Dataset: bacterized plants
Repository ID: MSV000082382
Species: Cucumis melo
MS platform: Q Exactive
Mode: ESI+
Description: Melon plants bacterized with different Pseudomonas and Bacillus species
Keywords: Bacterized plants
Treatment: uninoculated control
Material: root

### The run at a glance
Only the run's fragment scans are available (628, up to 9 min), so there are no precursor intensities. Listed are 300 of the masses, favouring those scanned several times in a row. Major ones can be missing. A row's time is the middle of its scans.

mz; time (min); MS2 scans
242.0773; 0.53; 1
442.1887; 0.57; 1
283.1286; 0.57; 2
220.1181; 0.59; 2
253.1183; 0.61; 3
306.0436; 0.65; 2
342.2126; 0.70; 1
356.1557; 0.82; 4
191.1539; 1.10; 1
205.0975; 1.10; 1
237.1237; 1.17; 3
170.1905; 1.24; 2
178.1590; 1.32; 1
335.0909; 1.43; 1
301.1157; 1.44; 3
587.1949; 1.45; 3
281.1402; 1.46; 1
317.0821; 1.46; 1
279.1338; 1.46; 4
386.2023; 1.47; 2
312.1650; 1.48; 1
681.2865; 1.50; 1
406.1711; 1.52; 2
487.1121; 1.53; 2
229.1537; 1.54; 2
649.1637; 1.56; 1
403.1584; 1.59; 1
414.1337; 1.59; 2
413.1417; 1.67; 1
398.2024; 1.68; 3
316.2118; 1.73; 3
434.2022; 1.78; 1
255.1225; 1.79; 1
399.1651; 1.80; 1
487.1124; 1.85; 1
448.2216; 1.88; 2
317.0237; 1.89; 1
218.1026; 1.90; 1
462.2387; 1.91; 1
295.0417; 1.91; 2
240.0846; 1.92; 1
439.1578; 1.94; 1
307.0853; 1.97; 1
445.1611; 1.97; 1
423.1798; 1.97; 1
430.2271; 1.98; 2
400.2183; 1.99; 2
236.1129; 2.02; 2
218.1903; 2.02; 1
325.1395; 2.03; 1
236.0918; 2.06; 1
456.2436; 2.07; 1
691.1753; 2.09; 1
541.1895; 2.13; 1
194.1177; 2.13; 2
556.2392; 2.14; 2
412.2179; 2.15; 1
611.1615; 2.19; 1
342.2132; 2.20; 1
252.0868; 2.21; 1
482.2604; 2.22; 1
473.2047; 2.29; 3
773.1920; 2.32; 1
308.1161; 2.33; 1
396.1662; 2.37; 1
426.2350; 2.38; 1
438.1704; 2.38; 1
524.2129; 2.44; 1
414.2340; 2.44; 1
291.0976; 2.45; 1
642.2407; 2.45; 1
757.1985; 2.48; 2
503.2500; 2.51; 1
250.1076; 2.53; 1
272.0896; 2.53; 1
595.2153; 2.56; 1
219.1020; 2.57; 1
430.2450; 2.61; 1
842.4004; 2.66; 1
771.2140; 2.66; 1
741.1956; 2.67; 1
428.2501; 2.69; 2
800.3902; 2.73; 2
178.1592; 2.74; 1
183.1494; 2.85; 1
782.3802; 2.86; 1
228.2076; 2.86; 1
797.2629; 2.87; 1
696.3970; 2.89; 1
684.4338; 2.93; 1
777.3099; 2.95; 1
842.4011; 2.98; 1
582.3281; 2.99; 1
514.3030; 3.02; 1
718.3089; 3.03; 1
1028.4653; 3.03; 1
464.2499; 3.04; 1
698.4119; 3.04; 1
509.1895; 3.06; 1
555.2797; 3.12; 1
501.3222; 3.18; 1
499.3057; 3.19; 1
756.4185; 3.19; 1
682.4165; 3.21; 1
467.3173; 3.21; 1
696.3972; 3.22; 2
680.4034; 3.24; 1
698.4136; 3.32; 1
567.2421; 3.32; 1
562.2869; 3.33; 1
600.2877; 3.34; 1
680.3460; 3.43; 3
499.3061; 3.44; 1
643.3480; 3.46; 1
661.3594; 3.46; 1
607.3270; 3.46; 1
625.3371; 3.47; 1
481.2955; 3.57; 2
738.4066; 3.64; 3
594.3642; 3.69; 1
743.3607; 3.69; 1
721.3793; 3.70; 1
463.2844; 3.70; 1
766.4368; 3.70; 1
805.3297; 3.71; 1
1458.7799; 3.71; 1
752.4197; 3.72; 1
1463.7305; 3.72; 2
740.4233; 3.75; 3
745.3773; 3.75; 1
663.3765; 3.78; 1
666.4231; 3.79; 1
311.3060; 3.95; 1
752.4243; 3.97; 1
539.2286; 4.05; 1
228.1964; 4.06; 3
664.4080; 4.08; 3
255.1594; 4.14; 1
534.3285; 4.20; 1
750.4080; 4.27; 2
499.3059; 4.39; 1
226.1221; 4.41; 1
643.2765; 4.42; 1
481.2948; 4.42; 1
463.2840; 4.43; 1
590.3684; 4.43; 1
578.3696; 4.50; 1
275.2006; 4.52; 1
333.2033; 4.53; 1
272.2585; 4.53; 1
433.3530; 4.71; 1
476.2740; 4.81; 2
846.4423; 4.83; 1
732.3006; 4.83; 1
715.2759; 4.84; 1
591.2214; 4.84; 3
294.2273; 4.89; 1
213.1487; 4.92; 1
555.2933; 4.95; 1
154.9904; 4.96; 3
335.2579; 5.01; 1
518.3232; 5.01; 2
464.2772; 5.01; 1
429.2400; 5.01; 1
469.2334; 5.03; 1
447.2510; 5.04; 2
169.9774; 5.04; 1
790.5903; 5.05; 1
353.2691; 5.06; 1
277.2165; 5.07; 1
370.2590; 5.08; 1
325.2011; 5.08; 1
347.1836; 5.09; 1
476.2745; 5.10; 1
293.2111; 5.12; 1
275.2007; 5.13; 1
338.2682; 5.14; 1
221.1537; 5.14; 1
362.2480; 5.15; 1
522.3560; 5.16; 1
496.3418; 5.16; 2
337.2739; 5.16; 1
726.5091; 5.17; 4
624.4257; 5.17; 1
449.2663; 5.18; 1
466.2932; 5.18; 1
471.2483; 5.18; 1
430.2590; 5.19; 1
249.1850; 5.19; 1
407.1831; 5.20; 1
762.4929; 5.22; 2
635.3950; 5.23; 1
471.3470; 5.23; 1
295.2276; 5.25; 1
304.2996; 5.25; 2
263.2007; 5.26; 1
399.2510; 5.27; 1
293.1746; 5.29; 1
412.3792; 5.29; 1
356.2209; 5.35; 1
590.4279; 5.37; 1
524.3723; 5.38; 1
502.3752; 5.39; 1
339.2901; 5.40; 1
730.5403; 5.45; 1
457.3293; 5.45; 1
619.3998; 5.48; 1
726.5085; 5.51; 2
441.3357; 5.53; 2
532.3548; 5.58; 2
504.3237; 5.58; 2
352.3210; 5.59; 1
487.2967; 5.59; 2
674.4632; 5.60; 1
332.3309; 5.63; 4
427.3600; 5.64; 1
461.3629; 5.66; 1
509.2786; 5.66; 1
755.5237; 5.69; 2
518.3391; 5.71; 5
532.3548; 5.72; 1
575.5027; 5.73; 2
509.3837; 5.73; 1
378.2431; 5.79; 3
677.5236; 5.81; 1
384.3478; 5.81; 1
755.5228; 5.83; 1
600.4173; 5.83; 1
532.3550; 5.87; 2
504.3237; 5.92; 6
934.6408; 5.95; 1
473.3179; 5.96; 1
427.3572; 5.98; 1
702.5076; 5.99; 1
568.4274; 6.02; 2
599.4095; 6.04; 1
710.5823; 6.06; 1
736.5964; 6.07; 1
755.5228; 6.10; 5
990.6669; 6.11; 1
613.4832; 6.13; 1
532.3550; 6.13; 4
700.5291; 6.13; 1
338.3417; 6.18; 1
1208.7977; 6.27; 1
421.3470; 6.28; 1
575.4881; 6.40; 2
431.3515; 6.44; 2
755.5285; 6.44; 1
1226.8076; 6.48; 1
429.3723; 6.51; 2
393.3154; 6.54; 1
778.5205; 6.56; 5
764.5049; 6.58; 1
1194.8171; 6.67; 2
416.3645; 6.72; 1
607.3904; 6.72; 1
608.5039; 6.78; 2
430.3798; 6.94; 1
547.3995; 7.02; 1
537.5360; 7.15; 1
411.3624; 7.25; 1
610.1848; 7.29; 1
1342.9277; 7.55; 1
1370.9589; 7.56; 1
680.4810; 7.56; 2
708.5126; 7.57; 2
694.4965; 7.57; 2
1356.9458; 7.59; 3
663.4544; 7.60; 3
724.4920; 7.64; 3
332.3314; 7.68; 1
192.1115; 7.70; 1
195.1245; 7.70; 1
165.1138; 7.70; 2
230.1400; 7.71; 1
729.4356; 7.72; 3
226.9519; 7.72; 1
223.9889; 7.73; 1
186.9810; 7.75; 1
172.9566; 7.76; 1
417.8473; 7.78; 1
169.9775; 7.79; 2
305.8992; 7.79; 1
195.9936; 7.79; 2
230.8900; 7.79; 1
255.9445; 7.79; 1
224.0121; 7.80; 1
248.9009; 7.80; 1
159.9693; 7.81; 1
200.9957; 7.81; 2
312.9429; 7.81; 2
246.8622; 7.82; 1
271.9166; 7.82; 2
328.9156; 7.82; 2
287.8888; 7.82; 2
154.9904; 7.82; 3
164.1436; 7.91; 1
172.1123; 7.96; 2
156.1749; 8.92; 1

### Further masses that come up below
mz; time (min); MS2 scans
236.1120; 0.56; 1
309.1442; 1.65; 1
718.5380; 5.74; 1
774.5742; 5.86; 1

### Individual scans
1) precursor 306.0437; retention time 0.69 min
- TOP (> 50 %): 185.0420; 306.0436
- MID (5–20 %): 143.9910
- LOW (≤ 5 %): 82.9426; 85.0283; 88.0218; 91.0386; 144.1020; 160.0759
[M+Na]+ of C9H17NO5S2, probably CN(C)C(=S)SC1OC(CO)C(O)C(O)C1O. Confidence 0.75.
Chance of each structure for C9H17NO5S2 [M+Na]+: CN(C)C(=S)SC1OC(CO)C(O)C(O)C1O: 0.75; something else: 0.25
Assigned peaks: m/z 143.9910 C3H7NNaS2+; m/z 306.0436 C9H17NNaO5S2+ precursor

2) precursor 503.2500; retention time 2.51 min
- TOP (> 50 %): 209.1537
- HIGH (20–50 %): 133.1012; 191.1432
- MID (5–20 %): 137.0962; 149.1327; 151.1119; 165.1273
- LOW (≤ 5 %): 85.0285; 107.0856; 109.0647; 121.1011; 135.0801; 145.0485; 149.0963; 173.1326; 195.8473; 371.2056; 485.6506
Tentatively CC1=C(C=CC(C)OC2OC(COC3OCC(O)C(O)C3O)C(O)C(O)C2O)C(C)(C)CC(=O)C1 or a related isomer (C24H38O11, [M+H]+). Confidence 0.50. Likely class: Fatty Acyls.
Chance of each structure for C24H38O11 [M+H]+: CC1=C(C=CC(C)OC2OC(COC3OCC(O)C(O)C3O)C(O)C(O)C2O)C(C)(C)CC(=O)C1: 0.25; CC1=CC(=O)CC(C)(C)C1C=CC(C)OC1OC(COC2OC(CO)C(O)C2O)C(O)C(O)C1O: 0.07; CC1=C(C=CC(C)OC2OC(CO)C(O)C(O)C2OC2OCC(O)(CO)C2O)C(C)(C)CC(=O)C1: 0.05; 3-Oxo-alpha-ionol 9-[apiosyl-(1->6)-glucoside], CC1=CC(=O)CC(C)(C)C1C=CC(C)OC1OC(COC2OCC(O)(CO)C2O)C(O)C(O)C1O: 0.03; something else: 0.60
Assigned peaks: m/z 133.1012 C10H13+; m/z 137.0962 C9H13O+; m/z 149.1327 C11H17+; m/z 151.1119 C10H15O+; m/z 165.1273 C11H17O+; m/z 191.1432 C13H19O+; m/z 209.1537 C13H21O2+

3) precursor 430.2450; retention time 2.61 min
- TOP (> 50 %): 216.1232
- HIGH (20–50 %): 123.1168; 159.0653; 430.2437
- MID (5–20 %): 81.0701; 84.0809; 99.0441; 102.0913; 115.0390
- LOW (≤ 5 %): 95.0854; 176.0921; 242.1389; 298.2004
[M+H]+ of C21H35NO8, probably COC(=O)CCC(=O)OCCN1C(C)(C)CC(OC(=O)CCC(=O)OC)CC1(C)C. Confidence 0.78. Likely class: Carboxylic acids and derivatives.
Chance of each structure for C21H35NO8 [M+H]+: COC(=O)CCC(=O)OCCN1C(C)(C)CC(OC(=O)CCC(=O)OC)CC1(C)C: 0.78; something else: 0.22
Assigned peaks: m/z 81.0701 C6H9+; m/z 84.0809 C5H10N+ tetrahydropyridinium (piperidine type); m/z 99.0441 C5H7O2+; m/z 102.0913 C5H12NO+; m/z 115.0390 C5H7O3+ from *C(=O)CCC(=O)OC; m/z 123.1168 C9H15+; m/z 159.0653 C7H11O4+ from *CCOC(=O)CCC(=O)OC; m/z 216.1232 C10H18NO4+; m/z 430.2437 C21H36NO8+ precursor

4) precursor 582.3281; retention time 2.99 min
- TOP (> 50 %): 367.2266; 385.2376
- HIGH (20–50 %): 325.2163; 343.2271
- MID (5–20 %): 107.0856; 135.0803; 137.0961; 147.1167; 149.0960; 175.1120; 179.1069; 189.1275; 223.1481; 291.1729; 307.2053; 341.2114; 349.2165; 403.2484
Tentatively CC(=O)C1C(O)CC2(C)C3CC=C4C(CC(OC5OC(CO)C(O)C(O)C5O)C(=O)C4(C)C)C3(C)C(=O)CC12C or a related isomer (C30H44O10, [M+NH4]+). Confidence 0.51. Likely class: Steroids and steroid derivatives.
Chance of each structure for C30H44O10 [M+NH4]+: CC(=O)C1C(O)CC2(C)C3CC=C4C(CC(OC5OC(CO)C(O)C(O)C5O)C(=O)C4(C)C)C3(C)C(=O)CC12C: 0.39; something else: 0.61
Assigned peaks: m/z 107.0856 C8H11+; m/z 135.0803 C9H11O+; m/z 137.0961 C9H13O+; m/z 147.1167 C11H15+; m/z 149.0960 C10H13O+; m/z 175.1120 C12H15O+; m/z 179.1069 C11H15O2+; m/z 189.1275 C13H17O+; m/z 223.1481 C17H19+; m/z 291.1729 C21H23O+; m/z 307.2053 C22H27O+; m/z 325.2163 C22H29O2+; m/z 341.2114 C22H29O3+; m/z 343.2271 C22H31O3+; m/z 385.2376 C24H33O4+; m/z 403.2484 C24H35O5+

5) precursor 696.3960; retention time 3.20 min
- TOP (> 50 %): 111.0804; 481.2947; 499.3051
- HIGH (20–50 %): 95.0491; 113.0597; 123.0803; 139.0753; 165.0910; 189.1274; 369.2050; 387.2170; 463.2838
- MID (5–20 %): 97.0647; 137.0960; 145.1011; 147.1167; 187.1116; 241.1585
Formula C36H54O12, ion [M+NH4]+. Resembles arvenin III (CC(C)(O)C=CC(=O)C(C)(O)C1C(O)CC2(C)C3CC=C4C(CC(OC5OC(CO)C(O)C(O)C5O)C(=O)C4(C)C)C3(C)C(=O)CC12C) but not peak for peak; possibly an isomer. Compound class: Lipids and lipid-like molecules / Steroids and steroid derivatives.
Assigned peaks: m/z 95.0491 C6H7O+; m/z 97.0647 C6H9O+; m/z 111.0804 C7H11O+; m/z 113.0597 C6H9O2+; m/z 123.0803 C8H11O+; m/z 137.0960 C9H13O+; m/z 139.0753 C8H11O2+; m/z 145.1011 C11H13+; m/z 147.1167 C11H15+; m/z 187.1116 C13H15O+; m/z 189.1274 C13H17O+; m/z 241.1585 C17H21O+; m/z 369.2050 C23H29O4+; m/z 387.2170 C23H31O5+; m/z 499.3051 C30H43O6+

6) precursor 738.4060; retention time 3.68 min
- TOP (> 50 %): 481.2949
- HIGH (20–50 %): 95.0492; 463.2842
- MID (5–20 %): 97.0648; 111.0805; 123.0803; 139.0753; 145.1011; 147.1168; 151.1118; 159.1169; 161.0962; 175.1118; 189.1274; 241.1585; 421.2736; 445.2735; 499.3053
Level 2: Cucurbitacin B 2-O-beta-D-glucoside | C38H56O13 | [M+NH4]+ | CC(=O)OC(C)(C)C=CC(=O)C(C)(O)C1C(O)CC2(C)C3CC=C4C(CC(OC5OC(CO)C(O)C(O)C5O)C(=O)C4(C)C)C3(C)C(=O)CC12C A positional isomer or stereoisomer could give the same spectrum. Belongs to Steroids and steroid derivatives.
Assigned peaks: m/z 95.0492 C6H7O+; m/z 97.0648 C6H9O+; m/z 111.0805 C7H11O+; m/z 123.0803 C8H11O+; m/z 139.0753 C8H11O2+; m/z 145.1011 C11H13+; m/z 147.1168 C11H15+; m/z 151.1118 C10H15O+; m/z 159.1169 C12H15+; m/z 161.0962 C11H13O+; m/z 175.1118 C12H15O+; m/z 189.1274 C13H17O+; m/z 241.1585 C17H21O+; m/z 421.2736 C28H37O3+; m/z 481.2949 C30H41O5+

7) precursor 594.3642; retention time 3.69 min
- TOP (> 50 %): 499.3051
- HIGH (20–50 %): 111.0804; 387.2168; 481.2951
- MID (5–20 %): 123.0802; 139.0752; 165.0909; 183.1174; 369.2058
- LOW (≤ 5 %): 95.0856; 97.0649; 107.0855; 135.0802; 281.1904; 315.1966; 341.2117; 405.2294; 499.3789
Tentatively CC(=O)OC(C)(C)C=CC(=O)C(C)(O)C1C(O)CC2(C)C3C(O)C=C4C(CC(O)C(O)C4(C)C)C3(C)C(=O)CC12C or a related isomer (C32H48O9, [M+NH4]+). Confidence 0.51. Likely class: Steroids and steroid derivatives.
Chance of each structure for C32H48O9 [M+NH4]+: CC(=O)OC(C)(C)C=CC(=O)C(C)(O)C1C(O)CC2(C)C3C(O)C=C4C(CC(O)C(O)C4(C)C)C3(C)C(=O)CC12C: 0.34; CC(=O)OC1C(C(C)(O)C(=O)C=CC(C)(C)O)C2(C)CC(=O)C3(C)C4CC(O)C(O)C(C)(C)C4=CCC3C2(C)C1O: 0.05; CC(=O)OC(C)(C)C=CC(=O)C(C)(O)C1C(O)CC2(C)C3CC=C(C(C)C)C(CC(=O)CO)C3(CO)C(=O)CC12C: 0.04; CC(=O)OC1C(O)C(C(C)(O)C(=O)C=CC(C)(C)O)C2(C)CC(=O)C3(C)C4CC(O)C(O)C(C)(C)C4=CCC3C12C: 0.04; something else: 0.53
Assigned peaks: m/z 97.0649 C6H9O+; m/z 111.0804 C7H11O+; m/z 123.0802 C8H11O+; m/z 135.0802 C9H11O+; m/z 139.0752 C8H11O2+; m/z 165.0909 C10H13O2+; m/z 183.1174 C14H15+; m/z 315.1966 C20H27O3+; m/z 387.2168 C23H31O5+; m/z 481.2951 C30H41O5+; m/z 499.3051 C30H43O6+

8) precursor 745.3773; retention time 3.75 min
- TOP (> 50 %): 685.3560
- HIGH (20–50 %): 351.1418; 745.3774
Likely Arvenin II, CC(=O)OC(C)(C)CCC(=O)C(C)(O)C1C(O)CC2(C)C3CC=C4C(CC(OC5OC(CO)C(O)C(O)C5O)C(=O)C4(C)C)C3(C)C(=O)CC12C or a close isomer (C38H58O13, [M+Na]+). Confidence 0.79. Likely class: Steroids and steroid derivatives.
Chance of each structure for C38H58O13 [M+Na]+: Arvenin II, CC(=O)OC(C)(C)CCC(=O)C(C)(O)C1C(O)CC2(C)C3CC=C4C(CC(OC5OC(CO)C(O)C(O)C5O)C(=O)C4(C)C)C3(C)C(=O)CC12C: 0.45; something else: 0.55
Assigned peaks: m/z 351.1418 C16H24NaO7+; m/z 685.3560 C36H54NaO11+ (C2H4O2 lost); m/z 745.3774 C38H58NaO13+ precursor

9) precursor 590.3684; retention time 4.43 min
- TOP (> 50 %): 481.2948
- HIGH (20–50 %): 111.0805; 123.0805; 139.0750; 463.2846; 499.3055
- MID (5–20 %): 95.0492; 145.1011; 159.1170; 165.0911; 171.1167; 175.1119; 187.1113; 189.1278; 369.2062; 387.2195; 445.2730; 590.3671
Tentatively CCC(=O)OC(C)(C)C=CC(=O)C(C)(O)C1C(O)CC2(C)C3CC=C4C(CC(O)C(=O)C4(C)C)C3(C)C(=O)CC12C (C33H48O8, [M+NH4]+). Confidence 0.62. Likely class: Steroids and steroid derivatives.
Chance of each structure for C33H48O8 [M+NH4]+: CCC(=O)OC(C)(C)C=CC(=O)C(C)(O)C1C(O)CC2(C)C3CC=C4C(CC(O)C(=O)C4(C)C)C3(C)C(=O)CC12C: 0.62; something else: 0.38
Assigned peaks: m/z 95.0492 C6H7O+; m/z 111.0805 C7H11O+; m/z 123.0805 C8H11O+; m/z 139.0750 C8H11O2+; m/z 145.1011 C11H13+; m/z 159.1170 C12H15+; m/z 165.0911 C10H13O2+; m/z 171.1167 C13H15+; m/z 175.1119 C12H15O+; m/z 187.1113 C13H15O+; m/z 189.1278 C13H17O+; m/z 369.2062 C23H29O4+; m/z 445.2730 C30H37O3+; m/z 463.2846 C30H39O4+; m/z 481.2948 C30H41O5+; m/z 499.3055 C30H43O6+ (C3H9NO2 lost); m/z 590.3671 C33H52NO8+ precursor

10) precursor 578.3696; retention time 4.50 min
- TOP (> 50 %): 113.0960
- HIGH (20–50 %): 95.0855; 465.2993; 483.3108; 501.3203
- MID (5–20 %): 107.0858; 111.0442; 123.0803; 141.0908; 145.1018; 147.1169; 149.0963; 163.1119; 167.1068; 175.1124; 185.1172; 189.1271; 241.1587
Level 3: C32H48O8 | [M+NH4]+ | Dihydrocucurbitacin b or isomer | CC(=O)OC(C)(C)CCC(=O)C(C)(O)C1C(O)CC2(C)C3CC=C4C(CC(O)C(=O)C4(C)C)C3(C)C(=O)CC12C. Compound class: Steroids and steroid derivatives.
Assigned peaks: m/z 95.0855 C7H11+; m/z 107.0858 C8H11+; m/z 111.0442 C6H7O2+; m/z 113.0960 C7H13O+; m/z 123.0803 C8H11O+; m/z 141.0908 C8H13O2+; m/z 145.1018 C11H13+; m/z 147.1169 C11H15+; m/z 149.0963 C10H13O+; m/z 163.1119 C11H15O+; m/z 167.1068 C10H15O2+; m/z 175.1124 C12H15O+; m/z 185.1172 C10H17O3+; m/z 189.1271 C13H17O+; m/z 465.2993 C30H41O4+; m/z 483.3108 C30H43O5+; m/z 501.3203 C30H45O6+ (C2H7NO2 lost)

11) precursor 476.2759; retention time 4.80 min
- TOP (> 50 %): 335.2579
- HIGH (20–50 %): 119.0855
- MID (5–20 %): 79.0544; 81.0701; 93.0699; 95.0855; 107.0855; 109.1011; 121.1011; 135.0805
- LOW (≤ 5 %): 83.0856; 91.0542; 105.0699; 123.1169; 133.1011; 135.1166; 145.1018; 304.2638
LPE 18:3, C23H42NO7P, [M+H]+; lysophosphatidylethanolamine by its class-specific fragments.
Assigned peaks: m/z 79.0544 C6H7+; m/z 81.0701 C6H9+; m/z 93.0699 C7H9+; m/z 95.0855 C7H11+; m/z 107.0855 C8H11+; m/z 109.1011 C8H13+; m/z 119.0855 C9H11+; m/z 121.1011 C9H13+; m/z 135.0805 C9H11O+; m/z 335.2579 C21H35O3+

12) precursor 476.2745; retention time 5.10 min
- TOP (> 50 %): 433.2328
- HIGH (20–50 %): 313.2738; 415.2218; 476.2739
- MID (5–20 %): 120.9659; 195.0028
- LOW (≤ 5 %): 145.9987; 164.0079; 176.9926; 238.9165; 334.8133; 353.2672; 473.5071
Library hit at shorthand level: LPE 16:0 | C21H44NO7P | [M+Na]+. Belongs to lysophosphatidylethanolamine.
Assigned peaks: m/z 145.9987 C2H6NNaO3P+; m/z 164.0079 C2H8NNaO4P+; m/z 176.9926 C3H7NaO5P+; m/z 195.0028 C3H9NaO6P+; m/z 313.2738 C19H37O3+; m/z 353.2672 C19H38NaO4+; m/z 415.2218 C19H37NaO6P+ (C2H7NO lost); m/z 433.2328 C19H39NaO7P+ (C2H5N lost); m/z 476.2739 C21H44NNaO7P+ precursor

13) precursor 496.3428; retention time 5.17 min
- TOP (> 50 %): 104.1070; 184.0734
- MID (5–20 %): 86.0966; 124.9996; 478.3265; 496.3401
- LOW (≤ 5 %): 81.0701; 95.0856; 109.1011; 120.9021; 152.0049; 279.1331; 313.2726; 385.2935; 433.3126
Lipid: LPC 16:0 (C24H50NO7P, [M+H]+). The spectrum gives chain length, not branching or attachment site.
Assigned peaks: m/z 86.0966 C5H12N+; m/z 104.1070 C5H14NO+; m/z 124.9996 C2H6O4P+; m/z 184.0734 C5H15NO4P+; m/z 496.3401 C24H51NO7P+ precursor

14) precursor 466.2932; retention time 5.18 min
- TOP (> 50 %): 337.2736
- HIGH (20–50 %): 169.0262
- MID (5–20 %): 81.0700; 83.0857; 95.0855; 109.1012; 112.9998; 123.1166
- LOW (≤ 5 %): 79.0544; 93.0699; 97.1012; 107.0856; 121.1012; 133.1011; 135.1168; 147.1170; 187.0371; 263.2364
Tentatively CCCCCC=CCC=CCCCCCCCC(=O)OCC(O)COP(=O)(O)OC or a related isomer (C22H41O7P, [M+NH4]+). Confidence 0.52. Likely class: Glycerophospholipids.
Assigned peaks: m/z 81.0700 C6H9+; m/z 83.0857 C6H11+; m/z 95.0855 C7H11+; m/z 97.1012 C7H13+; m/z 109.1012 C8H13+; m/z 112.9998 CH6O4P+; m/z 121.1012 C9H13+; m/z 123.1166 C9H15+; m/z 169.0262 C4H10O5P+; m/z 337.2736 C21H37O3+

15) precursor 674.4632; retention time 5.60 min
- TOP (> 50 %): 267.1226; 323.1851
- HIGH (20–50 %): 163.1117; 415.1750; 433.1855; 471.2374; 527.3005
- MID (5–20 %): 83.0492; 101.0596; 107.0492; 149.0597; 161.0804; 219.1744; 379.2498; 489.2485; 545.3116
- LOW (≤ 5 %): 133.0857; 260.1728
[M+NH4]+ of C39H60O8, probably CC(C)(C)c1cc(CCC(=O)OCC(CO)(CO)COC(=O)CCc2cc(C(C)(C)C)c(O)c(C(C)(C)C)c2)cc(C(C)(C)C)c1O. Confidence 0.77. Likely class: Benzene and substituted derivatives.
Chance of each structure for C39H60O8 [M+NH4]+: CC(C)(C)c1cc(CCC(=O)OCC(CO)(CO)COC(=O)CCc2cc(C(C)(C)C)c(O)c(C(C)(C)C)c2)cc(C(C)(C)C)c1O: 0.77; something else: 0.23
Assigned peaks: m/z 83.0492 C5H7O+; m/z 101.0596 C5H9O2+; m/z 107.0492 C7H7O+ hydroxybenzyl; m/z 149.0597 C9H9O2+; m/z 161.0804 C7H13O4+; m/z 163.1117 C11H15O+; m/z 219.1744 C15H23O+ from *Cc1cc(C(C)(C)C)c(O)c(C(C)(C)C)c1; m/z 267.1226 C14H19O5+; m/z 323.1851 C18H27O5+; m/z 433.1855 C23H29O8+; m/z 489.2485 C27H37O8+; m/z 545.3116 C31H45O8+

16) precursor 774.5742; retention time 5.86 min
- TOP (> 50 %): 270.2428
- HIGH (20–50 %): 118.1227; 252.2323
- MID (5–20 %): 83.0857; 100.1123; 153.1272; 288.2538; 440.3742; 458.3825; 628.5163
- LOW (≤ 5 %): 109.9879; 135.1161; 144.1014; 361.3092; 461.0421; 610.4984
Tentatively Rhizoleucinoside, CCCCCCCC(CC(=O)NC(CO)CC(C)C)OC(=O)CC(CCCCCCC)OC(=O)CC(CCCCCCC)OC1OC(C)C(O)C(O)C1O or a related isomer (C42H79NO11, [M+H]+). Confidence 0.53. Likely class: Fatty Acyls.
Assigned peaks: m/z 83.0857 C6H11+; m/z 100.1123 C6H14N+; m/z 118.1227 C6H16NO+; m/z 153.1272 C10H17O+; m/z 252.2323 C16H30NO+; m/z 270.2428 C16H32NO2+; m/z 288.2538 C16H34NO3+; m/z 440.3742 C26H50NO4+; m/z 458.3825 C26H52NO5+; m/z 628.5163 C36H70NO7+

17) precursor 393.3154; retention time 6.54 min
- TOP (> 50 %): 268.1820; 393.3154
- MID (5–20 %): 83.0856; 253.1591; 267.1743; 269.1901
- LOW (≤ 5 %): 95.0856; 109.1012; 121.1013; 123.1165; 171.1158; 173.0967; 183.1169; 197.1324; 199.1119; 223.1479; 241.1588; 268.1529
Tentatively Ergosta-4,6,8(14),22-tetraen-3-one, CC(C)C(C)C=CC(C)C1CCC2=C3C=CC4=CC(=O)CCC4(C)C3CCC21C (C28H40O, [M+H]+). Confidence 0.53.
Chance of each structure for C28H40O [M+H]+: Ergosta-4,6,8(14),22-tetraen-3-one, CC(C)C(C)C=CC(C)C1CCC2=C3C=CC4=CC(=O)CCC4(C)C3CCC21C: 0.53; something else: 0.47
Assigned peaks: m/z 83.0856 C6H11+; m/z 95.0856 C7H11+; m/z 109.1012 C8H13+; m/z 199.1119 C14H15O+; m/z 253.1591 C18H21O+; m/z 267.1743 C19H23O+; m/z 268.1820 C19H24O+•; m/z 269.1901 C19H25O+; m/z 393.3154 C28H41O+ precursor

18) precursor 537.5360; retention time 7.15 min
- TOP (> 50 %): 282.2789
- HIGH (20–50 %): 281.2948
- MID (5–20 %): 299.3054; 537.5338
Likely N-[2-(hexadecanoylamino)ethyl]hexadecanamide, CCCCCCCCCCCCCCCC(=O)NCCNC(=O)CCCCCCCCCCCCCCC or a close isomer (C34H68N2O2, [M+H]+). Confidence 0.73. Likely class: Fatty Acyls.
Assigned peaks: m/z 281.2948 C18H37N2+; m/z 282.2789 C18H36NO+; m/z 299.3054 C18H39N2O+; m/z 537.5338 C34H69N2O2+ precursor

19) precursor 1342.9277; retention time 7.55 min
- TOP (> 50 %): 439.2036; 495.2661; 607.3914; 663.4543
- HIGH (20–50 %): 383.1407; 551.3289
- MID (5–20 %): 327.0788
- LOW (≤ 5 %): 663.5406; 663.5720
Tentatively Tris(2,4-di-tert-butylphenyl)phosphate, CC(C)(C)c1ccc(OP(=O)(Oc2ccc(C(C)(C)C)cc2C(C)(C)C)Oc2ccc(C(C)(C)C)cc2C(C)(C)C)c(C(C)(C)C)c1 (C42H63O4P, [2M+NH4]+). Another ion of the same compound would help confirm this. Confidence 0.63.
Assigned peaks: m/z 383.1407 C22H24O4P+

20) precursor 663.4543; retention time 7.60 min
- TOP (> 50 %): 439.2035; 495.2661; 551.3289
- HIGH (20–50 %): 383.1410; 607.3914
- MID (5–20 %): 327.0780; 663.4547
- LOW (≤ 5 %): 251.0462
Comes out with scan 19, and the two masses fit one molecule, C42H63O4P, as [2M+NH4]+ there and [M+H]+ here. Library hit: Tris(2,4-di-tert-butylphenyl)phosphate; C42H63O4P; [M+H]+; CC(C)(C)c1ccc(OP(=O)(Oc2ccc(C(C)(C)C)cc2C(C)(C)C)Oc2ccc(C(C)(C)C)cc2C(C)(C)C)c(C(C)(C)C)c1. Class: Organic acids and derivatives > Organic phosphoric acids and derivatives.
Assigned peaks: m/z 383.1410 C22H24O4P+; m/z 439.2035 C26H32O4P+; m/z 495.2661 C30H40O4P+; m/z 551.3289 C34H48O4P+; m/z 607.3914 C38H56O4P+ (C4H8 lost); m/z 663.4547 C42H64O4P+ precursor

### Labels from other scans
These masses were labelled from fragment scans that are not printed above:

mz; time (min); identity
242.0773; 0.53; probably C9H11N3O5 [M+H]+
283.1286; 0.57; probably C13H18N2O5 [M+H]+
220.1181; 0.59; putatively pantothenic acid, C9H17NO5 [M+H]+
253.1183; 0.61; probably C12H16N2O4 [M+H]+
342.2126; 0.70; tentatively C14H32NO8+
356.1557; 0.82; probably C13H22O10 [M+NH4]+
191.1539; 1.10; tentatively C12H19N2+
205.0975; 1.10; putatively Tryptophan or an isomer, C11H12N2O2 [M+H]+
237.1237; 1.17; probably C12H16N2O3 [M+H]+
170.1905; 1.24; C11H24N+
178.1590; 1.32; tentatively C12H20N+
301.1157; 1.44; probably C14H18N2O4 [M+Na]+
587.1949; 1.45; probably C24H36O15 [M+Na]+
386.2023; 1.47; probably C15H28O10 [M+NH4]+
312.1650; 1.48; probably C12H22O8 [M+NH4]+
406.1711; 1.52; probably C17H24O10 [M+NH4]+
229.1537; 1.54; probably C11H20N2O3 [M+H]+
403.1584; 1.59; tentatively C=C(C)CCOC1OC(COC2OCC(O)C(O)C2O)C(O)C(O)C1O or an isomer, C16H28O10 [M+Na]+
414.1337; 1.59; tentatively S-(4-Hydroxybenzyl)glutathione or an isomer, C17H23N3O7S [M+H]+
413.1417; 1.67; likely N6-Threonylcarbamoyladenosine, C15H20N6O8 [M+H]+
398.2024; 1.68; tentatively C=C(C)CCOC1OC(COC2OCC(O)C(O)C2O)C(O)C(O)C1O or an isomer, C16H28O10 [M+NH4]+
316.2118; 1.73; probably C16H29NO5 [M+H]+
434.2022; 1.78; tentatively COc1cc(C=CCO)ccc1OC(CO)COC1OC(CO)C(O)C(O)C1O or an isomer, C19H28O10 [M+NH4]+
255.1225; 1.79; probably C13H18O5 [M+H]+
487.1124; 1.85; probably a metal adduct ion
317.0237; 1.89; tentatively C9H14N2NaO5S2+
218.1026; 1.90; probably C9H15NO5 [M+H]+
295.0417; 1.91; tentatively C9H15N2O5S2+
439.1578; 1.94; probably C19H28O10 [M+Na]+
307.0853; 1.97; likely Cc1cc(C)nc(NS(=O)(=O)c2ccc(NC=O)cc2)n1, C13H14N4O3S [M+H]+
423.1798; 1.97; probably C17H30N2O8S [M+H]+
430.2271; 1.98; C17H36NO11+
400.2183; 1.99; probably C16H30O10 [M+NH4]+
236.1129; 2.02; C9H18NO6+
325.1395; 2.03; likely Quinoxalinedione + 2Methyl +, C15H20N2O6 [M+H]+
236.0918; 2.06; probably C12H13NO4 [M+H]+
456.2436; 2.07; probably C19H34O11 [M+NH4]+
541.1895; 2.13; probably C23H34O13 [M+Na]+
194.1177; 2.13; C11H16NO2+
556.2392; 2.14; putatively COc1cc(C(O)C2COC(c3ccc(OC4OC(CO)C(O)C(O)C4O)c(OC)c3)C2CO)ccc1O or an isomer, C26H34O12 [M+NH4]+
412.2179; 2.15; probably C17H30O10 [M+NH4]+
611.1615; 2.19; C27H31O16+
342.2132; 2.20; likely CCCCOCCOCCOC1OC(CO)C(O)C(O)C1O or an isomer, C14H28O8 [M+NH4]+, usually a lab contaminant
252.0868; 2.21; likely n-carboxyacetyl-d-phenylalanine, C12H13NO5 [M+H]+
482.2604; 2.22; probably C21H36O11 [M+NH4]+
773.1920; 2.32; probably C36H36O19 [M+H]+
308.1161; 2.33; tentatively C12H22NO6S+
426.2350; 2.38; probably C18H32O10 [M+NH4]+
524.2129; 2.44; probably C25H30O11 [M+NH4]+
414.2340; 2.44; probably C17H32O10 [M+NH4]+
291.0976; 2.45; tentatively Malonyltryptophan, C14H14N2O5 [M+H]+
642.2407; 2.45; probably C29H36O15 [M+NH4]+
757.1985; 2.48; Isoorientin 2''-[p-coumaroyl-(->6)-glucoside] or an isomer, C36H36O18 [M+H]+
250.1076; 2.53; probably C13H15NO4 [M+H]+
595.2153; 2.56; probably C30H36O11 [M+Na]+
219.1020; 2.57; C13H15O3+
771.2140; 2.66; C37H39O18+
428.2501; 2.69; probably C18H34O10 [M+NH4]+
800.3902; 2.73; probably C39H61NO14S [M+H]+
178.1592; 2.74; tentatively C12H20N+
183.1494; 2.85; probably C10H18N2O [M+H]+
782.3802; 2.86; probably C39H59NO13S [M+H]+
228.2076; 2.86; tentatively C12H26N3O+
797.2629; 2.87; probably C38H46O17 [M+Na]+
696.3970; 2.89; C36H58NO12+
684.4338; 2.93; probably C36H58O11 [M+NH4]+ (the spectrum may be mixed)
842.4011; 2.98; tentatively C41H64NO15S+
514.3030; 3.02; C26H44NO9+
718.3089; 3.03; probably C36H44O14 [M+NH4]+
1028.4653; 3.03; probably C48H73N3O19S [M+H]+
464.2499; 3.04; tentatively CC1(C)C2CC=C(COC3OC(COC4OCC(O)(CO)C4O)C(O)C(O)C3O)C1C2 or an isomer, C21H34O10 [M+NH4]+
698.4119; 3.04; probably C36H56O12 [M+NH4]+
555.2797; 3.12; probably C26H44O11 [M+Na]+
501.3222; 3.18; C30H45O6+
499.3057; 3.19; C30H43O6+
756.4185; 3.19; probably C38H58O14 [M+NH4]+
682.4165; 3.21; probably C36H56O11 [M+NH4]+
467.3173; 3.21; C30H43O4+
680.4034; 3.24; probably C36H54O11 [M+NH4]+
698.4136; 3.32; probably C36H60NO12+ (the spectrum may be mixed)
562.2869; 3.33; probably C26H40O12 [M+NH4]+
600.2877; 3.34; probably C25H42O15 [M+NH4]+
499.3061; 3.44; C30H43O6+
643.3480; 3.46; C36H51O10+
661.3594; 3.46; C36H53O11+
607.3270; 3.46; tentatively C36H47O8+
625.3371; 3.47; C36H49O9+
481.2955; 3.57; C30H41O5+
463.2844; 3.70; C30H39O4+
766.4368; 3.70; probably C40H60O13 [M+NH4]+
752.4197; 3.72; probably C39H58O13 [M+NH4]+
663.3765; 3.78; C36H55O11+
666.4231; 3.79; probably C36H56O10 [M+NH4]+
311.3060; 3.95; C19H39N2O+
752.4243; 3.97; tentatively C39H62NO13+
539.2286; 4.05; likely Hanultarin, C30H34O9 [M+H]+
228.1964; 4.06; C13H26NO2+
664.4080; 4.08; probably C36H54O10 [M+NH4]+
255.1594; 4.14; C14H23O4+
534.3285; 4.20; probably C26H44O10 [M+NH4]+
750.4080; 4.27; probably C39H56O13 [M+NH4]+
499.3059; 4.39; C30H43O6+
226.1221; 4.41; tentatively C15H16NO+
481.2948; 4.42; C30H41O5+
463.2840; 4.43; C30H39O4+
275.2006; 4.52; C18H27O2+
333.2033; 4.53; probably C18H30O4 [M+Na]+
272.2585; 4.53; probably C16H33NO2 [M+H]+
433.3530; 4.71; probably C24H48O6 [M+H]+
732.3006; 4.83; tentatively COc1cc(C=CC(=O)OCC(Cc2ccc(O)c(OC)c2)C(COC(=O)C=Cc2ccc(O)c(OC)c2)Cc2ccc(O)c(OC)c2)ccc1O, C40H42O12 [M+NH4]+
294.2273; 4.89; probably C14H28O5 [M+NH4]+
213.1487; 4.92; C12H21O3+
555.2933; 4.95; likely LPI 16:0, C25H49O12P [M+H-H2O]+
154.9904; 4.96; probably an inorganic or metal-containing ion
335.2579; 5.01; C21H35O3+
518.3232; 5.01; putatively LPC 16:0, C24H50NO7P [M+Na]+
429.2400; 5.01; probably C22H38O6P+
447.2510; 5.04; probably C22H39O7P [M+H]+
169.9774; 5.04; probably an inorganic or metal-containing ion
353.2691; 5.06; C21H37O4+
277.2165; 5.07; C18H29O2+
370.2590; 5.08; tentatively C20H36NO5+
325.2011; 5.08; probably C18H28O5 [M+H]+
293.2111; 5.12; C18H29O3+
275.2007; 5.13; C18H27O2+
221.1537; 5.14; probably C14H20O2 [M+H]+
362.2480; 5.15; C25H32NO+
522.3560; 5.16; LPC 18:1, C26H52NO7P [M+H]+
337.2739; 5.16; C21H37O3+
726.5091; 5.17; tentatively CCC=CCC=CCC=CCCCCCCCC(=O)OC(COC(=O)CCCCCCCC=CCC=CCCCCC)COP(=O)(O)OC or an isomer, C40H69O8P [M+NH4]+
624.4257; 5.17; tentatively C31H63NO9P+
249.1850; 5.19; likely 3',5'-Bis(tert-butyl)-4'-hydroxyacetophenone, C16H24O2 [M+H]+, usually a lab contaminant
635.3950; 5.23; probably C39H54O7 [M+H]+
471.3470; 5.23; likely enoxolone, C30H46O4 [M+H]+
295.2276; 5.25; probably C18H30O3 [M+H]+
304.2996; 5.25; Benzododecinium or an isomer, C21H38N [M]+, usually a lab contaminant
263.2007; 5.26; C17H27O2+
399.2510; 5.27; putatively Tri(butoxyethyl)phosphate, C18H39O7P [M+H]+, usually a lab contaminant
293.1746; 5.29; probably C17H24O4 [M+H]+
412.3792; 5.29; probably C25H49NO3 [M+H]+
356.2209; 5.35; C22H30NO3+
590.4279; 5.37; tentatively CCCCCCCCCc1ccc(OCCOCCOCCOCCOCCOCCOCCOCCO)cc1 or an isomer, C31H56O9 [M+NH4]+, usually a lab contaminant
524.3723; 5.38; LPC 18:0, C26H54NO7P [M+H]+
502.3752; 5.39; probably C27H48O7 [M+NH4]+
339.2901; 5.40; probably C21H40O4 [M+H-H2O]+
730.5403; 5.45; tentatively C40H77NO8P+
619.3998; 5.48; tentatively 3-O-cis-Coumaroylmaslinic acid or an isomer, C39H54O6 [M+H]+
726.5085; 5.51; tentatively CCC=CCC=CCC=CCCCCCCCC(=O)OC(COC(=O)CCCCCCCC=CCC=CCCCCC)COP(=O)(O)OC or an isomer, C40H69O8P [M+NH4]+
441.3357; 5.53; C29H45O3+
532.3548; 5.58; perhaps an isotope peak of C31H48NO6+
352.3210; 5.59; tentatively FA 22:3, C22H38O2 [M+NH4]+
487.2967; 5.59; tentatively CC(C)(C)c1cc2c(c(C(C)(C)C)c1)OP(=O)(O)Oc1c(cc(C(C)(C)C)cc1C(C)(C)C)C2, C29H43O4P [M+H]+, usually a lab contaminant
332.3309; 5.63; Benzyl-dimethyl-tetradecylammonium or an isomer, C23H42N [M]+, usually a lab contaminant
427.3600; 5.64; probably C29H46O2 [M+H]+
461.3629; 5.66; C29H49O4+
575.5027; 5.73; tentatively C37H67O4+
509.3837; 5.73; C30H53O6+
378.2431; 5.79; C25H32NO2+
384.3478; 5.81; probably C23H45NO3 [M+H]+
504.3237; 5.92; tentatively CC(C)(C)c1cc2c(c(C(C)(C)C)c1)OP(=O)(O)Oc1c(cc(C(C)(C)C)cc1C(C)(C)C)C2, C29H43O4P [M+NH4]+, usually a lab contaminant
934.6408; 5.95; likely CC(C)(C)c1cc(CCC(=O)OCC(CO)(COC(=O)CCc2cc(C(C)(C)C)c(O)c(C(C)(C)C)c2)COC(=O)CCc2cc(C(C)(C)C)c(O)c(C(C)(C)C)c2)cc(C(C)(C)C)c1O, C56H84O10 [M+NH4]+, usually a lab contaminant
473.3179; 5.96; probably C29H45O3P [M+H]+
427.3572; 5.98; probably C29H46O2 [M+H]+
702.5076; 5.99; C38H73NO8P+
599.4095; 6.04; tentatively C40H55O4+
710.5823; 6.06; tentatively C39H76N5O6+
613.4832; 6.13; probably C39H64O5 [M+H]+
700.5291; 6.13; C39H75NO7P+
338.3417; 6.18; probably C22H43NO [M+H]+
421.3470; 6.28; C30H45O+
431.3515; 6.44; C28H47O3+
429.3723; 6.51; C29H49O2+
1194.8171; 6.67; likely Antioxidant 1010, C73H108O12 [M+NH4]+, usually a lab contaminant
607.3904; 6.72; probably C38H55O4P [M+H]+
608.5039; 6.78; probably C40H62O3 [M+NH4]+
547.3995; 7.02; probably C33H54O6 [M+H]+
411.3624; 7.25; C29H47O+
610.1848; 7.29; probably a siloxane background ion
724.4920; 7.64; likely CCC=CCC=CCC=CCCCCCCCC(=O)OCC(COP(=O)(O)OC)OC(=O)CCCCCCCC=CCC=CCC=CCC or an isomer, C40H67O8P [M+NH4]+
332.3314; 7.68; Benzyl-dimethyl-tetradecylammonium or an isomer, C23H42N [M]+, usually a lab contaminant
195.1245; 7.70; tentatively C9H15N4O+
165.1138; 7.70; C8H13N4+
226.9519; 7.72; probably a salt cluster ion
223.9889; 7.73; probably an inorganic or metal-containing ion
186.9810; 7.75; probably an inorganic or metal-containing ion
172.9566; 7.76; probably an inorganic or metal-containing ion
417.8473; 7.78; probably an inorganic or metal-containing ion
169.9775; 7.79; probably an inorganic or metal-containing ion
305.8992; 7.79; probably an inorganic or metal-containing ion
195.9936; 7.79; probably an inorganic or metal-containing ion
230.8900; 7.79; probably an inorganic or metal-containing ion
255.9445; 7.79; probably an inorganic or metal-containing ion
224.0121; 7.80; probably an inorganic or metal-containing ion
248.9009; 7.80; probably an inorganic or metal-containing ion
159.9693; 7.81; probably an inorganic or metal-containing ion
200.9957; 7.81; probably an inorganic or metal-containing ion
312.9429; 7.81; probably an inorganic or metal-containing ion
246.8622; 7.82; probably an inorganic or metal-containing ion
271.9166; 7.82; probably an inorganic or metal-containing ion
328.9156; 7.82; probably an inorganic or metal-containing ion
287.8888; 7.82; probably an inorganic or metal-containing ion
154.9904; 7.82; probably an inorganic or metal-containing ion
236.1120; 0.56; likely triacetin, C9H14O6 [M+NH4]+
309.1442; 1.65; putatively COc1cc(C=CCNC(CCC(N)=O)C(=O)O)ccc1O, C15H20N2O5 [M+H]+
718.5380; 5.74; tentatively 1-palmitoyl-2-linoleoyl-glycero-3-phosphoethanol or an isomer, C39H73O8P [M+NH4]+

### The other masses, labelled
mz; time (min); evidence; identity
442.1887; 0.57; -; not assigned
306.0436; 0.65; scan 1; likely CN(C)C(=S)SC1OC(CO)C(O)C(O)C1O, C9H17NO5S2 [M+Na]+
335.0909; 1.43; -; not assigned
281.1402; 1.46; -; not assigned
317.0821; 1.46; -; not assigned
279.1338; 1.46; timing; probably [M+H]+ of the molecule that gives 301.1157 (C14H18N2O4)
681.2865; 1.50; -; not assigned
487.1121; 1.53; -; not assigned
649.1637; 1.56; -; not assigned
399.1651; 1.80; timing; probably [M+H-H2O]+ of the molecule that gives 434.2022 (tentatively COc1cc(C=CCO)ccc1OC(CO)COC1OC(CO)C(O)C(O)C1O or an isomer)
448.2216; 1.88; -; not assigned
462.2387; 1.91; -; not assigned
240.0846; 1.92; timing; probably [M+Na]+ of the molecule that gives 218.1026 (C9H15NO5)
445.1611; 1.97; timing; probably [M+Na]+ of the molecule that gives 423.1798 (C17H30N2O8S)
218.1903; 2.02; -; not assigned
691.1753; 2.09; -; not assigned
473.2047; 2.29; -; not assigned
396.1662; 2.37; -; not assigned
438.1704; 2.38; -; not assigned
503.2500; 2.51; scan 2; tentatively CC1=C(C=CC(C)OC2OC(COC3OCC(O)C(O)C3O)C(O)C(O)C2O)C(C)(C)CC(=O)C1 or an isomer, C24H38O11 [M+H]+
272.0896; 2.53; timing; probably [M+Na]+ of the molecule that gives 250.1076 (C13H15NO4)
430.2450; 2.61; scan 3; likely COC(=O)CCC(=O)OCCN1C(C)(C)CC(OC(=O)CCC(=O)OC)CC1(C)C, C21H35NO8 [M+H]+, usually a lab contaminant
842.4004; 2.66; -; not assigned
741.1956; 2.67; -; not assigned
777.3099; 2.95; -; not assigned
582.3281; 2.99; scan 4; tentatively CC(=O)C1C(O)CC2(C)C3CC=C4C(CC(OC5OC(CO)C(O)C(O)C5O)C(=O)C4(C)C)C3(C)C(=O)CC12C or an isomer, C30H44O10 [M+NH4]+
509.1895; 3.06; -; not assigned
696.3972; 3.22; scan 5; tentatively arvenin III or an isomer, C36H54O12 [M+NH4]+
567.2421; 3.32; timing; probably [M+Na]+ of the molecule that gives 562.2869 (C26H40O12)
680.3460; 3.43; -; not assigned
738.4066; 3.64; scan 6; putatively Cucurbitacin B 2-O-beta-D-glucoside or an isomer, C38H56O13 [M+NH4]+
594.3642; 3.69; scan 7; tentatively CC(=O)OC(C)(C)C=CC(=O)C(C)(O)C1C(O)CC2(C)C3C(O)C=C4C(CC(O)C(O)C4(C)C)C3(C)C(=O)CC12C or an isomer, C32H48O9 [M+NH4]+
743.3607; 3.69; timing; probably [M+Na]+ of the molecule that gives 738.4066 (putatively Cucurbitacin B 2-O-beta-D-glucoside or an isomer)
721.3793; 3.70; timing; probably [M+H]+ of the molecule that gives 738.4066 (putatively Cucurbitacin B 2-O-beta-D-glucoside or an isomer)
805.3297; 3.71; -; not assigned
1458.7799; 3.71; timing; probably [2M+NH4]+ of the molecule that gives 738.4066 (putatively Cucurbitacin B 2-O-beta-D-glucoside or an isomer)
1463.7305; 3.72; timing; probably [2M+Na]+ of the molecule that gives 738.4066 (putatively Cucurbitacin B 2-O-beta-D-glucoside or an isomer)
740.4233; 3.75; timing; probably [M+NH4]+ of the molecule that gives 745.3773 (likely Arvenin II or an isomer)
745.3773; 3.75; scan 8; likely Arvenin II or an isomer, C38H58O13 [M+Na]+
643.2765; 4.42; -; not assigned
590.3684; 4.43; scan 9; tentatively CCC(=O)OC(C)(C)C=CC(=O)C(C)(O)C1C(O)CC2(C)C3CC=C4C(CC(O)C(=O)C4(C)C)C3(C)C(=O)CC12C, C33H48O8 [M+NH4]+
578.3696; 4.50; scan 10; tentatively Dihydrocucurbitacin b or an isomer, C32H48O8 [M+NH4]+
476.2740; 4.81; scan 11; LPE 18:3, C23H42NO7P [M+H]+
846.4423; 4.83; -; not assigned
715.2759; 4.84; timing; probably [M+H]+ of the molecule that gives 732.3006 (C40H42O12)
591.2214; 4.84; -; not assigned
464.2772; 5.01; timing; probably [M+NH4]+ of the molecule that gives 447.2510 (C22H39O7P)
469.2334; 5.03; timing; probably [M+Na]+ of the molecule that gives 447.2510 (C22H39O7P)
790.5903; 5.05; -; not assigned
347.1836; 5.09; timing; probably [M+Na]+ of the molecule that gives 325.2011 (C18H28O5)
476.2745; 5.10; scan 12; putatively LPE 16:0, C21H44NO7P [M+Na]+
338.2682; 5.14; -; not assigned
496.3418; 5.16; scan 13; LPC 16:0, C24H50NO7P [M+H]+
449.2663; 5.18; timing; probably [M+H]+ of the molecule that gives 466.2932 (tentatively CCCCCC=CCC=CCCCCCCCC(=O)OCC(O)COP(=O)(O)OC or an isomer)
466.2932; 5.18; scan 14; tentatively CCCCCC=CCC=CCCCCCCCC(=O)OCC(O)COP(=O)(O)OC or an isomer, C22H41O7P [M+NH4]+
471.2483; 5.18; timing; probably [M+Na]+ of the molecule that gives 466.2932 (tentatively CCCCCC=CCC=CCCCCCCCC(=O)OCC(O)COP(=O)(O)OC or an isomer)
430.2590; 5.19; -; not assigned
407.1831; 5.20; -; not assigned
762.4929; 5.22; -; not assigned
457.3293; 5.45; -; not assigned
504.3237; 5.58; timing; probably [M+NH4]+ of the molecule that gives 487.2967 (C29H43O4P), usually a lab contaminant
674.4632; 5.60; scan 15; likely CC(C)(C)c1cc(CCC(=O)OCC(CO)(CO)COC(=O)CCc2cc(C(C)(C)C)c(O)c(C(C)(C)C)c2)cc(C(C)(C)C)c1O, C39H60O8 [M+NH4]+, usually a lab contaminant
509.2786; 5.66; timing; probably [M+Na]+ of the molecule that gives 487.2967 (C29H43O4P), usually a lab contaminant
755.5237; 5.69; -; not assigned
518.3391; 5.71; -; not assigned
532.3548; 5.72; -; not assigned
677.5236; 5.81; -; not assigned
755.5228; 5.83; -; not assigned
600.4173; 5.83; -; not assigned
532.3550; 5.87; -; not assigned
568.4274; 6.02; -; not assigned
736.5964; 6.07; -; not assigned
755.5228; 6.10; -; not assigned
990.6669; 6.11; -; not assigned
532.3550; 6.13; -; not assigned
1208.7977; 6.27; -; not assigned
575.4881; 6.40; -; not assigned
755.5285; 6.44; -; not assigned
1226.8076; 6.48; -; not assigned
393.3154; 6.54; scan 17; tentatively Ergosta-4,6,8(14),22-tetraen-3-one, C28H40O [M+H]+
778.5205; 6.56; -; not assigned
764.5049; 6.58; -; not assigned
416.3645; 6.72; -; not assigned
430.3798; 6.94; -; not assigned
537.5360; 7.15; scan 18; likely N-[2-(hexadecanoylamino)ethyl]hexadecanamide or an isomer, C34H68N2O2 [M+H]+, usually a lab contaminant
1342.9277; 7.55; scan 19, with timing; probably [2M+NH4]+ of the molecule that gives 663.4544 (putatively Tris(2,4-di-tert-butylphenyl)phosphate), usually a lab contaminant
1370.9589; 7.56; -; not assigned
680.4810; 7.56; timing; probably [M+NH4]+ of the molecule that gives 663.4544 (putatively Tris(2,4-di-tert-butylphenyl)phosphate), usually a lab contaminant
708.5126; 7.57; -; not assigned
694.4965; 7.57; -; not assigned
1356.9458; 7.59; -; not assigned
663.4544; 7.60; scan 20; putatively Tris(2,4-di-tert-butylphenyl)phosphate, C42H63O4P [M+H]+, usually a lab contaminant
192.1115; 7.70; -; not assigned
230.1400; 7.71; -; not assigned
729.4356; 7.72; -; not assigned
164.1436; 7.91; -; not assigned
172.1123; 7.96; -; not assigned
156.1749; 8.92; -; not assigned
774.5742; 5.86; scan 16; tentatively Rhizoleucinoside or an isomer, C42H79NO11 [M+H]+

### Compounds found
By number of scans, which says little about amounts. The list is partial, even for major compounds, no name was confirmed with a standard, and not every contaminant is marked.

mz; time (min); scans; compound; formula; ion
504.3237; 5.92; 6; tentatively CC(C)(C)c1cc2c(c(C(C)(C)C)c1)OP(=O)(O)Oc1c(cc(C(C)(C)C)cc1C(C)(C)C)C2, usually a lab contaminant; C29H43O4P; [M+NH4]+
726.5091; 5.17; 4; tentatively CCC=CCC=CCC=CCCCCCCCC(=O)OC(COC(=O)CCCCCCCC=CCC=CCCCCC)COP(=O)(O)OC or an isomer; C40H69O8P; [M+NH4]+
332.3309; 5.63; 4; Benzyl-dimethyl-tetradecylammonium or an isomer, usually a lab contaminant; C23H42N; [M]+
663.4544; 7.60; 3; putatively Tris(2,4-di-tert-butylphenyl)phosphate, usually a lab contaminant; C42H63O4P; [M+H]+
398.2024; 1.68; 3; tentatively C=C(C)CCOC1OC(COC2OCC(O)C(O)C2O)C(O)C(O)C1O or an isomer; C16H28O10; [M+NH4]+
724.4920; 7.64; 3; likely CCC=CCC=CCC=CCCCCCCCC(=O)OCC(COP(=O)(O)OC)OC(=O)CCCCCCCC=CCC=CCC=CCC or an isomer; C40H67O8P; [M+NH4]+
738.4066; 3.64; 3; putatively Cucurbitacin B 2-O-beta-D-glucoside or an isomer; C38H56O13; [M+NH4]+
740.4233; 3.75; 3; likely Arvenin II or an isomer; C38H58O13; probably [M+NH4]+
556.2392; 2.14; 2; putatively COc1cc(C(O)C2COC(c3ccc(OC4OC(CO)C(O)C(O)C4O)c(OC)c3)C2CO)ccc1O or an isomer; C26H34O12; [M+NH4]+
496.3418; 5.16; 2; LPC 16:0; C24H50NO7P; [M+H]+
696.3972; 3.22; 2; tentatively arvenin III or an isomer; C36H54O12; [M+NH4]+
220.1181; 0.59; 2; putatively pantothenic acid; C9H17NO5; [M+H]+
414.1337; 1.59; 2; tentatively S-(4-Hydroxybenzyl)glutathione or an isomer; C17H23N3O7S; [M+H]+
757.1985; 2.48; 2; Isoorientin 2''-[p-coumaroyl-(->6)-glucoside] or an isomer; C36H36O18; [M+H]+
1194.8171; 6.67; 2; likely Antioxidant 1010, usually a lab contaminant; C73H108O12; [M+NH4]+
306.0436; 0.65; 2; likely CN(C)C(=S)SC1OC(CO)C(O)C(O)C1O; C9H17NO5S2; [M+Na]+
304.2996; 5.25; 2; Benzododecinium or an isomer, usually a lab contaminant; C21H38N; [M]+
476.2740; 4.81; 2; LPE 18:3; C23H42NO7P; [M+H]+
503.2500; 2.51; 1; tentatively CC1=C(C=CC(C)OC2OC(COC3OCC(O)C(O)C3O)C(O)C(O)C2O)C(C)(C)CC(=O)C1 or an isomer; C24H38O11; [M+H]+
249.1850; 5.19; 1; likely 3',5'-Bis(tert-butyl)-4'-hydroxyacetophenone, usually a lab contaminant; C16H24O2; [M+H]+
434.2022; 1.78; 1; tentatively COc1cc(C=CCO)ccc1OC(CO)COC1OC(CO)C(O)C(O)C1O or an isomer; C19H28O10; [M+NH4]+
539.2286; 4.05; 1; likely Hanultarin; C30H34O9; [M+H]+
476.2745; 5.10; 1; putatively LPE 16:0; C21H44NO7P; [M+Na]+
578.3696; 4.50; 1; tentatively Dihydrocucurbitacin b or an isomer; C32H48O8; [M+NH4]+
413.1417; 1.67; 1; likely N6-Threonylcarbamoyladenosine; C15H20N6O8; [M+H]+
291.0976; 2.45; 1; tentatively Malonyltryptophan; C14H14N2O5; [M+H]+
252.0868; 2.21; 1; likely n-carboxyacetyl-d-phenylalanine; C12H13NO5; [M+H]+
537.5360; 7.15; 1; likely N-[2-(hexadecanoylamino)ethyl]hexadecanamide or an isomer, usually a lab contaminant; C34H68N2O2; [M+H]+
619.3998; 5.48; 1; tentatively 3-O-cis-Coumaroylmaslinic acid or an isomer; C39H54O6; [M+H]+
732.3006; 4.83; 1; tentatively COc1cc(C=CC(=O)OCC(Cc2ccc(O)c(OC)c2)C(COC(=O)C=Cc2ccc(O)c(OC)c2)Cc2ccc(O)c(OC)c2)ccc1O; C40H42O12; [M+NH4]+
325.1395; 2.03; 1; likely Quinoxalinedione + 2Methyl +; C15H20N2O6; [M+H]+
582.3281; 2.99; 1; tentatively CC(=O)C1C(O)CC2(C)C3CC=C4C(CC(OC5OC(CO)C(O)C(O)C5O)C(=O)C4(C)C)C3(C)C(=O)CC12C or an isomer; C30H44O10; [M+NH4]+
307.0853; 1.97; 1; likely Cc1cc(C)nc(NS(=O)(=O)c2ccc(NC=O)cc2)n1; C13H14N4O3S; [M+H]+
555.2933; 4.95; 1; likely LPI 16:0; C25H49O12P; [M+H-H2O]+
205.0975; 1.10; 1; putatively Tryptophan or an isomer; C11H12N2O2; [M+H]+
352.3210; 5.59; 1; tentatively FA 22:3; C22H38O2; [M+NH4]+
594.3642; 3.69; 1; tentatively CC(=O)OC(C)(C)C=CC(=O)C(C)(O)C1C(O)CC2(C)C3C(O)C=C4C(CC(O)C(O)C4(C)C)C3(C)C(=O)CC12C or an isomer; C32H48O9; [M+NH4]+
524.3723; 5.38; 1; LPC 18:0; C26H54NO7P; [M+H]+
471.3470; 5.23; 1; likely enoxolone; C30H46O4; [M+H]+
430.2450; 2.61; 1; likely COC(=O)CCC(=O)OCCN1C(C)(C)CC(OC(=O)CCC(=O)OC)CC1(C)C, usually a lab contaminant; C21H35NO8; [M+H]+
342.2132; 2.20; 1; likely CCCCOCCOCCOC1OC(CO)C(O)C(O)C1O or an isomer, usually a lab contaminant; C14H28O8; [M+NH4]+
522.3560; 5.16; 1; LPC 18:1; C26H52NO7P; [M+H]+
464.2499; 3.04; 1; tentatively CC1(C)C2CC=C(COC3OC(COC4OCC(O)(CO)C4O)C(O)C(O)C3O)C1C2 or an isomer; C21H34O10; [M+NH4]+
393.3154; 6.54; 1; tentatively Ergosta-4,6,8(14),22-tetraen-3-one; C28H40O; [M+H]+
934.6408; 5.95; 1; likely CC(C)(C)c1cc(CCC(=O)OCC(CO)(COC(=O)CCc2cc(C(C)(C)C)c(O)c(C(C)(C)C)c2)COC(=O)CCc2cc(C(C)(C)C)c(O)c(C(C)(C)C)c2)cc(C(C)(C)C)c1O, usually a lab contaminant; C56H84O10; [M+NH4]+
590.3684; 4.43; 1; tentatively CCC(=O)OC(C)(C)C=CC(=O)C(C)(O)C1C(O)CC2(C)C3CC=C4C(CC(O)C(=O)C4(C)C)C3(C)C(=O)CC12C; C33H48O8; [M+NH4]+
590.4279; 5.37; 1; tentatively CCCCCCCCCc1ccc(OCCOCCOCCOCCOCCOCCOCCOCCO)cc1 or an isomer, usually a lab contaminant; C31H56O9; [M+NH4]+
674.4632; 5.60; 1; likely CC(C)(C)c1cc(CCC(=O)OCC(CO)(CO)COC(=O)CCc2cc(C(C)(C)C)c(O)c(C(C)(C)C)c2)cc(C(C)(C)C)c1O, usually a lab contaminant; C39H60O8; [M+NH4]+
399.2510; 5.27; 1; putatively Tri(butoxyethyl)phosphate, usually a lab contaminant; C18H39O7P; [M+H]+
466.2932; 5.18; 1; tentatively CCCCCC=CCC=CCCCCCCCC(=O)OCC(O)COP(=O)(O)OC or an isomer; C22H41O7P; [M+NH4]+
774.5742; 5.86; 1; tentatively Rhizoleucinoside or an isomer; C42H79NO11; [M+H]+
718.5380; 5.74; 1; tentatively 1-palmitoyl-2-linoleoyl-glycero-3-phosphoethanol or an isomer; C39H73O8P; [M+NH4]+
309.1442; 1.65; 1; putatively COc1cc(C=CCNC(CCC(N)=O)C(=O)O)ccc1O; C15H20N2O5; [M+H]+
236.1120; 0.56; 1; likely triacetin; C9H14O6; [M+NH4]+